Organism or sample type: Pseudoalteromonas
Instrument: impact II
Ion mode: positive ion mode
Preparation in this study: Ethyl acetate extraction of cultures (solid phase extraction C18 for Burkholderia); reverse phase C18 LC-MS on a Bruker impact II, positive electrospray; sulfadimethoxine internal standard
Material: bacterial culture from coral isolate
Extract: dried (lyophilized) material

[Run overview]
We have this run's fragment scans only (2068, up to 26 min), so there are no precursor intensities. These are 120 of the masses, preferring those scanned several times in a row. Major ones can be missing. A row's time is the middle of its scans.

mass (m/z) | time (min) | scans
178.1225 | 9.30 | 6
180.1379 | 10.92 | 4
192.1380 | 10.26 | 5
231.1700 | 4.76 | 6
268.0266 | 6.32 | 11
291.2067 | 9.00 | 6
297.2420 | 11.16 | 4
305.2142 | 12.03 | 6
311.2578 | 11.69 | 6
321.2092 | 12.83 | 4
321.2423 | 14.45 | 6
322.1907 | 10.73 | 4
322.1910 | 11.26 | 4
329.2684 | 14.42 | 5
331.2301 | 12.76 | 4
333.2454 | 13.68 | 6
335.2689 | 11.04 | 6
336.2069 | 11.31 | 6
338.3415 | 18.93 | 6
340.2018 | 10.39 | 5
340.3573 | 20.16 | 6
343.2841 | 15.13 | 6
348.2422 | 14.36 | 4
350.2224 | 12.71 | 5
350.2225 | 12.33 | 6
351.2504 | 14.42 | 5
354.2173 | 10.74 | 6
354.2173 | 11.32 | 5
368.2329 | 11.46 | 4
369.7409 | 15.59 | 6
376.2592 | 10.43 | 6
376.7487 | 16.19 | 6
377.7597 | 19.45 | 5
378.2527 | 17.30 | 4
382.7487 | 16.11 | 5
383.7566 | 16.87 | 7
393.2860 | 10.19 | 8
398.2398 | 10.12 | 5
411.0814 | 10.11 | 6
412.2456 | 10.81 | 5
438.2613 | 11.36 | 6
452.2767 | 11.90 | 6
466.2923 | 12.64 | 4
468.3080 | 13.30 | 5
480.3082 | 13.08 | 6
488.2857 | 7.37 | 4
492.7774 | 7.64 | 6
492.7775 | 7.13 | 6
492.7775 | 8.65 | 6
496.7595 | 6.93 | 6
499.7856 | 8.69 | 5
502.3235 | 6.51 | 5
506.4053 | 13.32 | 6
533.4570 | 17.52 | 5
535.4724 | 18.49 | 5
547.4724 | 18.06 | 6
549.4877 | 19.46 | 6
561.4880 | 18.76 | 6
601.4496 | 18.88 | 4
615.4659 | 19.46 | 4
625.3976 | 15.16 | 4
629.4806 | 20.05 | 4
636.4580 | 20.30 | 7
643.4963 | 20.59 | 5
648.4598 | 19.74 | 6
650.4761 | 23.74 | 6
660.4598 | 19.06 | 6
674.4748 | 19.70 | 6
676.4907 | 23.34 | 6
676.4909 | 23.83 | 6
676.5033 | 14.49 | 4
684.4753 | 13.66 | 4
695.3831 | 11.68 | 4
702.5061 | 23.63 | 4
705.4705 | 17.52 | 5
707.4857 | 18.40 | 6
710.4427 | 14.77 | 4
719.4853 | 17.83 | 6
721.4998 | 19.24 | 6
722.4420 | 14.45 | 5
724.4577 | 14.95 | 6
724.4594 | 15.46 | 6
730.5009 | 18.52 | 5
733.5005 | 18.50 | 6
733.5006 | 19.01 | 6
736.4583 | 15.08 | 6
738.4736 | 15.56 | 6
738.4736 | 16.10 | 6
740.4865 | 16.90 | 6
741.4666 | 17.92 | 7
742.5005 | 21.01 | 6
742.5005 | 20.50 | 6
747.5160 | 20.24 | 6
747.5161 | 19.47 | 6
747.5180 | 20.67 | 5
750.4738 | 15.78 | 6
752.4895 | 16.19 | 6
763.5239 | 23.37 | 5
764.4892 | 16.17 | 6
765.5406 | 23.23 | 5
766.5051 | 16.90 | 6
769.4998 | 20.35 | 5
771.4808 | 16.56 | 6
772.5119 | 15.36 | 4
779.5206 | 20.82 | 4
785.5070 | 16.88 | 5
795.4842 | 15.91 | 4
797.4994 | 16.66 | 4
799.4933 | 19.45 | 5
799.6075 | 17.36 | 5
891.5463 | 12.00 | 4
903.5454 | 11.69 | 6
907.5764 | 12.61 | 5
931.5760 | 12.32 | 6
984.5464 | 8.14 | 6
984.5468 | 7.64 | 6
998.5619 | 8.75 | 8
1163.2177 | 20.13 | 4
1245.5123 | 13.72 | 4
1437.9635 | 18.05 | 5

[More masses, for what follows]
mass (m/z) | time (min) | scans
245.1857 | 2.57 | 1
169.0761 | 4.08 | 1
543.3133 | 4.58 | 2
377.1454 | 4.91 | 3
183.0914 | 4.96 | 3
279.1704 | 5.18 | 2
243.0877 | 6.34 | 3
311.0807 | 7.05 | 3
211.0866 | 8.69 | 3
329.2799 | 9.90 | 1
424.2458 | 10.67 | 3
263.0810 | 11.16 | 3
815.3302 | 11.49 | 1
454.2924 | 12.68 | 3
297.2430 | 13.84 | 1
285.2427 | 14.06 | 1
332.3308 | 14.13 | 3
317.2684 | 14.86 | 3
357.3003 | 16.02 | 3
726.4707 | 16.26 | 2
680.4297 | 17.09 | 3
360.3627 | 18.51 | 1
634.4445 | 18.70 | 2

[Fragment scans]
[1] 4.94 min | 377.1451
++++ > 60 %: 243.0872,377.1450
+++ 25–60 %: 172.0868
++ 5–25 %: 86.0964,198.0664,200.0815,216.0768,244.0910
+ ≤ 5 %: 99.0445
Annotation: [M+H]+, C17H20N4O6, Cc1cc2nc3c(=O)[nH]c(=O)nc-3n(CC(O)C(O)C(O)CO)c2cc1C, Riboflavin [level 2]. Compound class: Pteridines and derivatives.
Annotated peaks:
99.0445 C5H7O2+
172.0868 C10H10N3+
198.0664 C11H8N3O+
200.0815 C11H10N3O+
216.0768 C11H10N3O2+
243.0872 C12H11N4O2+ (*n1c2nc(=O)[nH]c(=O)c-2nc2cc(C)c(C)cc21)
377.1450 C17H21N4O6+ (precursor)

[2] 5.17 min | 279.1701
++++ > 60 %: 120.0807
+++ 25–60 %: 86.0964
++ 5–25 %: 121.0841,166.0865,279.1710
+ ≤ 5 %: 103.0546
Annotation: Tentatively H-Phe-Leu-OH, CC(C)CC(NC(=O)C(N)Cc1ccccc1)C(=O)O or a related isomer (C15H22N2O3, [M+H]+). Likely class: Carboxylic acids and derivatives.
Annotated peaks:
86.0964 C5H12N+
103.0546 C8H7+
120.0807 C8H10N+
166.0865 C9H12NO2+
279.1710 C15H23N2O3+ (precursor)

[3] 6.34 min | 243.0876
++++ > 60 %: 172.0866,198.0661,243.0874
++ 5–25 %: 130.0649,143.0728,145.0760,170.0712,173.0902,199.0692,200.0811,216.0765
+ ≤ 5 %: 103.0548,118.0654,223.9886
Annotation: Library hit: lumichrome; C12H10N4O2; [M+H]+; n1c2cc(C)c(C)cc2nc2[nH]c(=O)[nH]c(=O)c12. No standard was run, so an isomer is possible. Belongs to Organoheterocyclic compounds / Pteridines and derivatives.
Annotated peaks:
103.0548 C8H7+
118.0654 C8H8N+
130.0649 C9H8N+
145.0760 C9H9N2+ (C3H2N2O2 lost)
170.0712 C10H8N3+ (C2H3NO2 lost)
172.0866 C10H10N3+ (C2HNO2 lost)
198.0661 C11H8N3O+ (CH3NO lost)
200.0811 C11H10N3O+ (HNCO lost)
216.0765 C11H10N3O2+ (HCN lost)
243.0874 C12H11N4O2+ (precursor)

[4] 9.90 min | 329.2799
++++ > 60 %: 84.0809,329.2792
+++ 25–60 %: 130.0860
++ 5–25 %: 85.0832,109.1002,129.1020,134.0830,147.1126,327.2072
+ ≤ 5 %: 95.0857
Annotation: Tentatively Lauroyl Lysine, CCCCCCCCCCCC(=O)NCCCCC(N)C(=O)O or a related isomer (C18H36N2O3, [M+H]+). Likely class: Carboxylic acids and derivatives.
Annotated peaks:
84.0809 C5H10N+
95.0857 C7H11+
109.1002 C8H13+
129.1020 C6H13N2O+
130.0860 C6H12NO2+
147.1126 C6H15N2O2+
329.2792 C18H37N2O3+ (precursor)

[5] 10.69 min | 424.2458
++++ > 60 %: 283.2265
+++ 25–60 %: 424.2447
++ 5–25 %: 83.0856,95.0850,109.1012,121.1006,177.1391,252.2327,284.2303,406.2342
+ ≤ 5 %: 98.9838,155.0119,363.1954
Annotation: [M+H]+ of LPE 14:1, C19H38NO7P (rule-based lipid annotation).
Annotated peaks:
83.0856 C6H11+
95.0850 C7H11+
98.9838 H4O4P+
109.1012 C8H13+
121.1006 C9H13+
252.2327 C16H30NO+
283.2265 C17H31O3+
406.2342 C19H37NO6P+ (H2O lost)
424.2447 C19H39NO7P+ (precursor)

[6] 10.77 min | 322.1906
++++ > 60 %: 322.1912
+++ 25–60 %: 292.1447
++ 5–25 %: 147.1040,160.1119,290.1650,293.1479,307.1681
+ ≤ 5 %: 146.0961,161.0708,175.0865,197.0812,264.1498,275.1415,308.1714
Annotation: Level 2: Cycloprodigiosin | C20H23N3O | [M+H]+ | COC1=CC(c2ccc[nH]2)=NC1=Cc1[nH]c(C)c2c1C(C)CCC2 Regioisomers cannot be ruled out by MS2. Belongs to Pyrroles.
Annotated peaks:
146.0961 C10H12N+
147.1040 C10H13N+•
160.1119 C11H14N+
161.0708 C9H9N2O+
175.0865 C10H11N2O+ (*C=C1N=C(c2ccc[nH]2)C=C1OC)
264.1498 C17H18N3+ (C3H6O lost)
275.1415 C18H17N3+•
290.1650 C19H20N3+ (CH4O lost)
292.1447 C18H18N3O+ (C2H6 lost)
307.1681 C19H21N3O+•
322.1912 C20H24N3O+ (precursor)

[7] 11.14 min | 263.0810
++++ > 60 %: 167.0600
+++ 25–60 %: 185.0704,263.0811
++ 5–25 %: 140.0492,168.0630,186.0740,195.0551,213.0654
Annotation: [M+H]+ of C16H10N2O2; best candidate, uncertain: furan-2-yl(9H-pyrido[3,4-b]indol-1-yl)methanone, O=C(c1ccco1)c1nccc2c1[nH]c1ccccc12.
Annotated peaks:
140.0492 C10H6N+
167.0600 C11H7N2+ (C5H4O2 lost)
195.0551 C12H7N2O+ (C4H4O lost)
213.0654 C12H9N2O2+ (C4H2 lost)
263.0811 C16H11N2O2+ (precursor)
Possible structures for C16H10N2O2 [M+H]+ (probability):
furan-2-yl(9H-pyrido[3,4-b]indol-1-yl)methanone, O=C(c1ccco1)c1nccc2c1[nH]c1ccccc12 (0.66)
furan-2-yl(pyrrolo[1,2-a]quinoxalin-4-yl)methanone, O=C(c1ccco1)c1nc2ccccc2n2cccc12 (0.03)
other (0.31)

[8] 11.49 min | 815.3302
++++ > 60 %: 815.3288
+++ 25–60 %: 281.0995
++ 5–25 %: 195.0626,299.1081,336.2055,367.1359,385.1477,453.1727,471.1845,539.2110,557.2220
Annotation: [M+Na]+ of C36H56O19, probably CC(O)CC(=O)OC(C)CC(=O)OC(C)CC(=O)OC(C)CC(=O)OC(C)CC(=O)OC(C)CC(=O)OC(C)CC(=O)OC(C)CC(=O)OC(C)CC(=O)O. Likely class: Carboxylic acids and derivatives.
Annotated peaks:
195.0626 C8H12NaO4+
281.0995 C12H18NaO6+
336.2055 C21H29NaO2+•
367.1359 C16H24NaO8+
385.1477 C16H26NaO9+
453.1727 C20H30NaO10+
815.3288 C36H56NaO19+ (precursor)
Possible structures for C36H56O19 [M+Na]+ (probability):
CC(O)CC(=O)OC(C)CC(=O)OC(C)CC(=O)OC(C)CC(=O)OC(C)CC(=O)OC(C)CC(=O)OC(C)CC(=O)OC(C)CC(=O)OC(C)CC(=O)O (0.78)
other (0.22)

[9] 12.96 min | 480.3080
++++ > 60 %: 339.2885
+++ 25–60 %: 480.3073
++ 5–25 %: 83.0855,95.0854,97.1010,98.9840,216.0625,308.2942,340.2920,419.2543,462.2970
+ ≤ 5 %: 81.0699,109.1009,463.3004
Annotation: Fragments are those of a lysophosphatidylethanolamine. Mass fits LPE 18:1, C23H46NO7P, as [M+H]+. Double-bond position and branching are not determined.
Annotated peaks:
81.0699 C6H9+
83.0855 C6H11+
95.0854 C7H11+
97.1010 C7H13+
98.9840 H4O4P+
109.1009 C8H13+
216.0625 C5H15NO6P+
308.2942 C20H38NO+
339.2885 C21H39O3+
419.2543 C21H40O6P+ (C2H7NO lost)
462.2970 C23H45NO6P+ (H2O lost)
480.3073 C23H47NO7P+ (precursor)

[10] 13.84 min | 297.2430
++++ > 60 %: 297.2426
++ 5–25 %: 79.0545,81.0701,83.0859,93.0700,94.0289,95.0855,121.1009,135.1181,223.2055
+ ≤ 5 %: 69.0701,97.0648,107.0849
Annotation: Tentatively the lipid MG 15:1 (C18H34O4, [M+H-H2O]+).
Annotated peaks:
69.0701 C5H9+
79.0545 C6H7+
81.0701 C6H9+
83.0859 C6H11+
93.0700 C7H9+
95.0855 C7H11+
97.0648 C6H9O+
107.0849 C8H11+
121.1009 C9H13+
223.2055 C15H27O+ (C3H6O2 lost)
297.2426 C18H33O3+ (precursor)

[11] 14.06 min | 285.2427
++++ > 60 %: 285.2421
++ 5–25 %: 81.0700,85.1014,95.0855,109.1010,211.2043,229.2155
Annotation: Tentatively the lipid MG 14:0 (C17H34O4, [M+H-H2O]+).
Annotated peaks:
81.0700 C6H9+
85.1014 C6H13+
95.0855 C7H11+
109.1010 C8H13+
229.2155 C14H29O2+ (C3H4O lost)
285.2421 C17H33O3+ (precursor)

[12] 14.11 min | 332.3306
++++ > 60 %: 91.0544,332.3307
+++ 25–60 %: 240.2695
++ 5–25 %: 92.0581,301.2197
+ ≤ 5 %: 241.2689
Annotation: Benzyl-dimethyl-tetradecylammonium, CCCCCCCCCCCCCC[N+](C)(C)Cc1ccccc1 or a close isomer (C23H42N, [M]+). Likely class: Benzene and substituted derivatives.
Annotated peaks:
91.0544 C7H7+
332.3307 C23H42N+ (precursor)

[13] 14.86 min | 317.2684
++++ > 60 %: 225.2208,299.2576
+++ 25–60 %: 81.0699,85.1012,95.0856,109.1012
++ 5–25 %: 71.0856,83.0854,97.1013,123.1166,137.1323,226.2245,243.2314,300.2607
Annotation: Tentatively the lipid MG 15:0 (C18H36O4, [M+H]+).
Annotated peaks:
71.0856 C5H11+
81.0699 C6H9+
83.0854 C6H11+
85.1012 C6H13+
95.0856 C7H11+
97.1013 C7H13+
109.1012 C8H13+
123.1166 C9H15+
137.1323 C10H17+
225.2208 C15H29O+ (C3H8O3 lost)
243.2314 C15H31O2+ (C3H6O2 lost)
299.2576 C18H35O3+ (H2O lost)

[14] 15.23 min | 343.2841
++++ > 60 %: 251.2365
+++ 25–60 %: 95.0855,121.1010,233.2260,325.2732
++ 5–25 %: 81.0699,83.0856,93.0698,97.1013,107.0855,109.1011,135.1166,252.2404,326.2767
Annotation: [M+H]+ of MG 17:1, C20H38O4.
Annotated peaks:
81.0699 C6H9+
83.0856 C6H11+
93.0698 C7H9+
95.0855 C7H11+
97.1013 C7H13+
107.0855 C8H11+
109.1011 C8H13+
121.1010 C9H13+
135.1166 C10H15+
233.2260 C17H29+
251.2365 C17H31O+ (C3H8O3 lost)
325.2732 C20H37O3+ (H2O lost)

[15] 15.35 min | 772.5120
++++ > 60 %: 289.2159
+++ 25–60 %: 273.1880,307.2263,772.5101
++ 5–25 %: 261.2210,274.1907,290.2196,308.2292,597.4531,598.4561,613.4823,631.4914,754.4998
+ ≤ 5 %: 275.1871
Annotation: Tentatively the lipid PE 36:4;O2 (C41H74NO10P, [M+H]+).
Annotated peaks:
261.2210 C18H29O+
289.2159 C19H29O2+
307.2263 C19H31O3+
597.4531 C38H61O5+
613.4823 C39H65O5+
631.4914 C39H67O6+
754.4998 C41H73NO9P+ (H2O lost)
772.5101 C41H75NO10P+ (precursor)

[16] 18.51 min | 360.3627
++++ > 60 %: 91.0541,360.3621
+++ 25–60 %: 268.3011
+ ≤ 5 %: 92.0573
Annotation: Cetalkonium, CCCCCCCCCCCCCCCC[N+](C)(C)Cc1ccccc1 or a close isomer (C25H46N, [M]+). Likely class: Benzene and substituted derivatives.
Annotated peaks:
91.0541 C7H7+
360.3621 C25H46N+ (precursor)

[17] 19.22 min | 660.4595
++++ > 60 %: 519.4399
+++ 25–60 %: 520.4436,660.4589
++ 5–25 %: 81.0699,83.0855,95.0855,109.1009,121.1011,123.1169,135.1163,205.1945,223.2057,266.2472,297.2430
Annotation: PE 30:2, C35H66NO8P, [M+H]+; phosphatidylethanolamine by its class-specific fragments. Sum composition; the individual chains are not resolved.
Annotated peaks:
81.0699 C6H9+
83.0855 C6H11+
95.0855 C7H11+
109.1009 C8H13+
121.1011 C9H13+
123.1169 C9H15+
135.1163 C10H15+
205.1945 C15H25+
223.2057 C15H27O+
266.2472 C17H32NO+
297.2430 C18H33O3+
519.4399 C33H59O4+
660.4589 C35H67NO8P+ (precursor)

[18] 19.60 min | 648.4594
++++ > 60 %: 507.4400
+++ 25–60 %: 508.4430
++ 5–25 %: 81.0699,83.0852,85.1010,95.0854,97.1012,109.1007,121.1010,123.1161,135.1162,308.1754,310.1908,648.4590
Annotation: Level 3: PE 29:1 | C34H66NO8P | [M+H]+. Only the total of carbons and double bonds is known.
Annotated peaks:
81.0699 C6H9+
83.0852 C6H11+
85.1010 C6H13+
95.0854 C7H11+
97.1012 C7H13+
109.1007 C8H13+
121.1010 C9H13+
123.1161 C9H15+
135.1162 C10H15+
507.4400 C32H59O4+
648.4590 C34H67NO8P+ (precursor)

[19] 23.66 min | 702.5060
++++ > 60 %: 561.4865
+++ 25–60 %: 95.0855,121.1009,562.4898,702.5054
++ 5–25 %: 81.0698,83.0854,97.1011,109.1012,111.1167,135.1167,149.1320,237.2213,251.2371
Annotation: Lipid: PE 33:2 (C38H72NO8P, [M+H]+). Sum composition; the individual chains are not resolved.
Annotated peaks:
81.0698 C6H9+
83.0854 C6H11+
95.0855 C7H11+
97.1011 C7H13+
109.1012 C8H13+
111.1167 C8H15+
121.1009 C9H13+
135.1167 C10H15+
149.1320 C11H17+
237.2213 C16H29O+
251.2371 C17H31O+
561.4865 C36H65O4+
702.5054 C38H73NO8P+ (precursor)

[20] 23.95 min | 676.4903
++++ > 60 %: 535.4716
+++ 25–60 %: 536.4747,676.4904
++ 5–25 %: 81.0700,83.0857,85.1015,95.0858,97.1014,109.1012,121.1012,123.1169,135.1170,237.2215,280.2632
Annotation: [M+H]+ of PE 31:1, C36H70NO8P (rule-based lipid annotation).
Annotated peaks:
81.0700 C6H9+
83.0857 C6H11+
85.1015 C6H13+
95.0858 C7H11+
97.1014 C7H13+
109.1012 C8H13+
121.1012 C9H13+
123.1169 C9H15+
135.1170 C10H15+
237.2215 C16H29O+
280.2632 C18H34NO+
535.4716 C34H63O4+
676.4904 C36H71NO8P+ (precursor)

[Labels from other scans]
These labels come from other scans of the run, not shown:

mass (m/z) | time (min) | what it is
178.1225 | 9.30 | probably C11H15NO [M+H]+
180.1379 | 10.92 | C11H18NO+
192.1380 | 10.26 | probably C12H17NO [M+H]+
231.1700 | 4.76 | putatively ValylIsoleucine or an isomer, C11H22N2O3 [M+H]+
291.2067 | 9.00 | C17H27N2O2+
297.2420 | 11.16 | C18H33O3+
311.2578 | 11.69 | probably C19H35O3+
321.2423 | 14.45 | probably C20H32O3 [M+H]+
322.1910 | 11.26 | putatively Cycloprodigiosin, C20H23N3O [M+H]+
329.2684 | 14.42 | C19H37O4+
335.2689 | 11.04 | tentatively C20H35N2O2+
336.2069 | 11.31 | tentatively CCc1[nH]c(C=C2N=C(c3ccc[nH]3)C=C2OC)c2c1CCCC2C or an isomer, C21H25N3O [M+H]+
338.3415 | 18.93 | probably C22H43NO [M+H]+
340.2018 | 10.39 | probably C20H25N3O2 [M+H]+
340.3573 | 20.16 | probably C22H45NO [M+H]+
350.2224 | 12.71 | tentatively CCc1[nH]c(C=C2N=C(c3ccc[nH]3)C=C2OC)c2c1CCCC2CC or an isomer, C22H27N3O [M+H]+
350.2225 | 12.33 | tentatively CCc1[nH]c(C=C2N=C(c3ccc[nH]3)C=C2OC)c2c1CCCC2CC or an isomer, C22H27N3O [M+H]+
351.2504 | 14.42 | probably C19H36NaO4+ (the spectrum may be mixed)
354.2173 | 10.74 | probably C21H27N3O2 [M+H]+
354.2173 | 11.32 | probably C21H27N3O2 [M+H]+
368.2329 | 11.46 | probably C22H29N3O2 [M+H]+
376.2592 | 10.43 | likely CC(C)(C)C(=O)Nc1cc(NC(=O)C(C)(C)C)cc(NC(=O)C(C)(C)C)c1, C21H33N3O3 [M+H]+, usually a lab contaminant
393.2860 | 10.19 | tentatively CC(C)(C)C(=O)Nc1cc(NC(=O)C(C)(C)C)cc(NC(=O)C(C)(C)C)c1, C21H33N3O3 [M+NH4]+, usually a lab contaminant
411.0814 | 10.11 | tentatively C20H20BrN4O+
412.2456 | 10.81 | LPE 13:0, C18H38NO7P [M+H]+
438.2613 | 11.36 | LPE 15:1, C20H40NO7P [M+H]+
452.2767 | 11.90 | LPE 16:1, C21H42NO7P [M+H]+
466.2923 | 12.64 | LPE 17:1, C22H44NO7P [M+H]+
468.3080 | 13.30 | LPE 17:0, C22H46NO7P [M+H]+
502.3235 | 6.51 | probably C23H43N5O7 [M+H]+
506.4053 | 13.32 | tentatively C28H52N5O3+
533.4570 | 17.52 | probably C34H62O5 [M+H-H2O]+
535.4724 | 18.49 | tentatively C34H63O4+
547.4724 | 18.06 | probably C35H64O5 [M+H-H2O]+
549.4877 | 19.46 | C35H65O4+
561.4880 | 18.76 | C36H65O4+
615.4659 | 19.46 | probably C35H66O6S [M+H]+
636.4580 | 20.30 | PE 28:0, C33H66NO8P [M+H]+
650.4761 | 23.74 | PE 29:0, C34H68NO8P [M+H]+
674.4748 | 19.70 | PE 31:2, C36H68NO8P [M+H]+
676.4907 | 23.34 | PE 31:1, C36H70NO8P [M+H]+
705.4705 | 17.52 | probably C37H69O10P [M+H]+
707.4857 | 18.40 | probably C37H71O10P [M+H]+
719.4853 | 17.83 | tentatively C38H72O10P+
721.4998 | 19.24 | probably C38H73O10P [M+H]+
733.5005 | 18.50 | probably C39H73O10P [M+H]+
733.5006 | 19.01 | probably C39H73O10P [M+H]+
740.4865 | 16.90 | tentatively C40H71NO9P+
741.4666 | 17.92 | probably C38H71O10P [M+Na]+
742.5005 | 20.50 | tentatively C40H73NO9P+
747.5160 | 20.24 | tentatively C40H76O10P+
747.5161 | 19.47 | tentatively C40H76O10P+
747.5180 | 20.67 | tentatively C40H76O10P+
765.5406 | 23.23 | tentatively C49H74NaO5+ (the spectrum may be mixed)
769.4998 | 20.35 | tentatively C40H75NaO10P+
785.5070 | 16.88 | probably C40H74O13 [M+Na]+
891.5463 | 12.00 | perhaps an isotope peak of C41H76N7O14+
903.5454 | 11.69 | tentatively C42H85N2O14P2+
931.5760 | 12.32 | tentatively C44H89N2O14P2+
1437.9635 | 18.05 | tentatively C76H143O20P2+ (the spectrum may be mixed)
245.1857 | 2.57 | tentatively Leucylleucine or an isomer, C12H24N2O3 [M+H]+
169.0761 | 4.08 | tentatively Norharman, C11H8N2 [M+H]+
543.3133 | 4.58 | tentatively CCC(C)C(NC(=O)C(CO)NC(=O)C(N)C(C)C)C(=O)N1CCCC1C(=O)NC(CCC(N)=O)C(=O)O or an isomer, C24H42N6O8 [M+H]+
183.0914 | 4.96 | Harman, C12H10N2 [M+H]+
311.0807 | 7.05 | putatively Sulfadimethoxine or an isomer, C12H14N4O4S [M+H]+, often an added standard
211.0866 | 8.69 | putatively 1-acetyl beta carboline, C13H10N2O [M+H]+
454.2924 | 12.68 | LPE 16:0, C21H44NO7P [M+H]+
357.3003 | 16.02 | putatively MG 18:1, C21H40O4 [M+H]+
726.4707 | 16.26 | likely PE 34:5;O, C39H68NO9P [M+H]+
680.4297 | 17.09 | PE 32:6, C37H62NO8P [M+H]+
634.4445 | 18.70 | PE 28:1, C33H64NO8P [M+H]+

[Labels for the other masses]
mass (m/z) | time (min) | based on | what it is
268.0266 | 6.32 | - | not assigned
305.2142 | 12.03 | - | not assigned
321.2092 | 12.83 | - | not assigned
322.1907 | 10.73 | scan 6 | putatively Cycloprodigiosin, C20H23N3O [M+H]+
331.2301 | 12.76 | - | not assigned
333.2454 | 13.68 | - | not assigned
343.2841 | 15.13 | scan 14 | MG 17:1, C20H38O4 [M+H]+
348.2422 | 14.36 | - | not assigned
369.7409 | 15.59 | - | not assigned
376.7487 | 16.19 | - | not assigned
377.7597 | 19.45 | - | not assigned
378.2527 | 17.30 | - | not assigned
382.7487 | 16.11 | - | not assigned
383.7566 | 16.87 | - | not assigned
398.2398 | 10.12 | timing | probably [M+Na]+ of the molecule that gives 393.2860 (C21H33N3O3), usually a lab contaminant
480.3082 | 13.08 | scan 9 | LPE 18:1, C23H46NO7P [M+H]+
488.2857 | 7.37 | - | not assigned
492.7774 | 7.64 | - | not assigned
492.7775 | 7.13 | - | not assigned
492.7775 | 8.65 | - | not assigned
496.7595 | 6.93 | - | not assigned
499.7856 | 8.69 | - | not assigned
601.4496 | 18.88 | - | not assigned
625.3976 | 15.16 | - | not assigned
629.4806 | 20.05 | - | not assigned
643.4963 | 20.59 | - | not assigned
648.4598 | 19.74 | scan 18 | PE 29:1, C34H66NO8P [M+H]+
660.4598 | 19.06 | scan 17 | PE 30:2, C35H66NO8P [M+H]+
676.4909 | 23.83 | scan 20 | PE 31:1, C36H70NO8P [M+H]+
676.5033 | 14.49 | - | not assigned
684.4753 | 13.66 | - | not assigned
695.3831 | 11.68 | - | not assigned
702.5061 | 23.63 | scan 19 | PE 33:2, C38H72NO8P [M+H]+
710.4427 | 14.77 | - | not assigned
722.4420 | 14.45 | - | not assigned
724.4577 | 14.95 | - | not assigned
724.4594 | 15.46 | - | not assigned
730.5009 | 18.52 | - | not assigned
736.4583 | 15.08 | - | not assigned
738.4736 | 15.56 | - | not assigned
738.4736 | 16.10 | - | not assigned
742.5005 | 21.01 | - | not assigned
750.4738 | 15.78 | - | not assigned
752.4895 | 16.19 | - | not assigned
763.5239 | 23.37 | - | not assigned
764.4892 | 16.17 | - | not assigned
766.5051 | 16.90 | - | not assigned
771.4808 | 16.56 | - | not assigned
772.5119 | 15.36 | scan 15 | tentatively PE 36:4;O2, C41H74NO10P [M+H]+
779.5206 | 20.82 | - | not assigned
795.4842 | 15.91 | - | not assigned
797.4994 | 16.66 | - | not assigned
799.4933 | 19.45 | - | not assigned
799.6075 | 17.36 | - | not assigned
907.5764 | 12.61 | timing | probably [2M+H]+ of the molecule that gives 454.2924 (LPE 16:0)
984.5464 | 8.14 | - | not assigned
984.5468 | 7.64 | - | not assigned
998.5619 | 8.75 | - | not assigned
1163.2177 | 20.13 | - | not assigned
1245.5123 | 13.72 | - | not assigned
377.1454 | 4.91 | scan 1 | putatively Riboflavin, C17H20N4O6 [M+H]+
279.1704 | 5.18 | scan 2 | tentatively H-Phe-Leu-OH or an isomer, C15H22N2O3 [M+H]+
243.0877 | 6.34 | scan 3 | putatively lumichrome, C12H10N4O2 [M+H]+
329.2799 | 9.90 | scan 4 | tentatively Lauroyl Lysine or an isomer, C18H36N2O3 [M+H]+
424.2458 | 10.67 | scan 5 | LPE 14:1, C19H38NO7P [M+H]+
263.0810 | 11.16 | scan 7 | tentatively furan-2-yl(9H-pyrido[3,4-b]indol-1-yl)methanone, C16H10N2O2 [M+H]+
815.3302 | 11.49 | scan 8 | likely CC(O)CC(=O)OC(C)CC(=O)OC(C)CC(=O)OC(C)CC(=O)OC(C)CC(=O)OC(C)CC(=O)OC(C)CC(=O)OC(C)CC(=O)OC(C)CC(=O)O, C36H56O19 [M+Na]+, usually a lab contaminant
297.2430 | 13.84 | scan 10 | tentatively MG 15:1, C18H34O4 [M+H-H2O]+
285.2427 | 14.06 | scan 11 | tentatively MG 14:0, C17H34O4 [M+H-H2O]+
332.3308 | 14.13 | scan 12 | Benzyl-dimethyl-tetradecylammonium or an isomer, C23H42N [M]+, usually a lab contaminant
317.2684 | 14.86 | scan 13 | tentatively MG 15:0, C18H36O4 [M+H]+
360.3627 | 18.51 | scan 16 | Cetalkonium or an isomer, C25H46N [M]+, usually a lab contaminant

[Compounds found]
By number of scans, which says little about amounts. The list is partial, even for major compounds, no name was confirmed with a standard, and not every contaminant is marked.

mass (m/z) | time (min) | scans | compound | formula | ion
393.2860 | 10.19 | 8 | tentatively CC(C)(C)C(=O)Nc1cc(NC(=O)C(C)(C)C)cc(NC(=O)C(C)(C)C)c1, usually a lab contaminant | C21H33N3O3 | [M+NH4]+
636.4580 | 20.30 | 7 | PE 28:0 | C33H66NO8P | [M+H]+
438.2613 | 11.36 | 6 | LPE 15:1 | C20H40NO7P | [M+H]+
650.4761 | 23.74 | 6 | PE 29:0 | C34H68NO8P | [M+H]+
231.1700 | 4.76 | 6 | putatively ValylIsoleucine or an isomer | C11H22N2O3 | [M+H]+
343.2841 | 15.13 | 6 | MG 17:1 | C20H38O4 | [M+H]+
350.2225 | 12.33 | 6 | tentatively CCc1[nH]c(C=C2N=C(c3ccc[nH]3)C=C2OC)c2c1CCCC2CC or an isomer | C22H27N3O | [M+H]+
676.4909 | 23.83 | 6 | PE 31:1 | C36H70NO8P | [M+H]+
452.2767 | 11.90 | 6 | LPE 16:1 | C21H42NO7P | [M+H]+
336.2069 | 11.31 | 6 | tentatively CCc1[nH]c(C=C2N=C(c3ccc[nH]3)C=C2OC)c2c1CCCC2C or an isomer | C21H25N3O | [M+H]+
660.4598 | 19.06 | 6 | PE 30:2 | C35H66NO8P | [M+H]+
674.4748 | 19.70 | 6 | PE 31:2 | C36H68NO8P | [M+H]+
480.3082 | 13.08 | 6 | LPE 18:1 | C23H46NO7P | [M+H]+
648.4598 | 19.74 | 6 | PE 29:1 | C34H66NO8P | [M+H]+
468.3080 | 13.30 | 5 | LPE 17:0 | C22H46NO7P | [M+H]+
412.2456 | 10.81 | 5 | LPE 13:0 | C18H38NO7P | [M+H]+
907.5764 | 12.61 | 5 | LPE 16:0 | C21H44NO7P | probably [2M+H]+
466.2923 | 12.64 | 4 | LPE 17:1 | C22H44NO7P | [M+H]+
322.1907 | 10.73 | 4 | putatively Cycloprodigiosin | C20H23N3O | [M+H]+
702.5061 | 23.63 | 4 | PE 33:2 | C38H72NO8P | [M+H]+
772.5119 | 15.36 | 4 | tentatively PE 36:4;O2 | C41H74NO10P | [M+H]+
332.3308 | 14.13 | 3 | Benzyl-dimethyl-tetradecylammonium or an isomer, usually a lab contaminant | C23H42N | [M]+
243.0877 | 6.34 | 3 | putatively lumichrome | C12H10N4O2 | [M+H]+
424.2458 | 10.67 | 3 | LPE 14:1 | C19H38NO7P | [M+H]+
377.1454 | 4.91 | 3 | putatively Riboflavin | C17H20N4O6 | [M+H]+
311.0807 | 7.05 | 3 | putatively Sulfadimethoxine or an isomer, often an added standard | C12H14N4O4S | [M+H]+
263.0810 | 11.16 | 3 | tentatively furan-2-yl(9H-pyrido[3,4-b]indol-1-yl)methanone | C16H10N2O2 | [M+H]+
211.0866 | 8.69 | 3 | putatively 1-acetyl beta carboline | C13H10N2O | [M+H]+
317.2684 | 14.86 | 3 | tentatively MG 15:0 | C18H36O4 | [M+H]+
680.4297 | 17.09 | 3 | PE 32:6 | C37H62NO8P | [M+H]+
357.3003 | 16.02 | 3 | putatively MG 18:1 | C21H40O4 | [M+H]+
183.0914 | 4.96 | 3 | Harman | C12H10N2 | [M+H]+
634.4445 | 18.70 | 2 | PE 28:1 | C33H64NO8P | [M+H]+
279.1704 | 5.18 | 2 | tentatively H-Phe-Leu-OH or an isomer | C15H22N2O3 | [M+H]+
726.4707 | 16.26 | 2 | likely PE 34:5;O | C39H68NO9P | [M+H]+
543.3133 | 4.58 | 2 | tentatively CCC(C)C(NC(=O)C(CO)NC(=O)C(N)C(C)C)C(=O)N1CCCC1C(=O)NC(CCC(N)=O)C(=O)O or an isomer | C24H42N6O8 | [M+H]+
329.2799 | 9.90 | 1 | tentatively Lauroyl Lysine or an isomer | C18H36N2O3 | [M+H]+
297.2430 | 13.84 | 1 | tentatively MG 15:1 | C18H34O4 | [M+H-H2O]+
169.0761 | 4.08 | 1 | tentatively Norharman | C11H8N2 | [M+H]+
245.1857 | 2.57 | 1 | tentatively Leucylleucine or an isomer | C12H24N2O3 | [M+H]+
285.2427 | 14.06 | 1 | tentatively MG 14:0 | C17H34O4 | [M+H-H2O]+
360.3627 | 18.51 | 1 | Cetalkonium or an isomer, usually a lab contaminant | C25H46N | [M]+
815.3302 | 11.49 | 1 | likely CC(O)CC(=O)OC(C)CC(=O)OC(C)CC(=O)OC(C)CC(=O)OC(C)CC(=O)OC(C)CC(=O)OC(C)CC(=O)OC(C)CC(=O)OC(C)CC(=O)O, usually a lab contaminant | C36H56O19 | [M+Na]+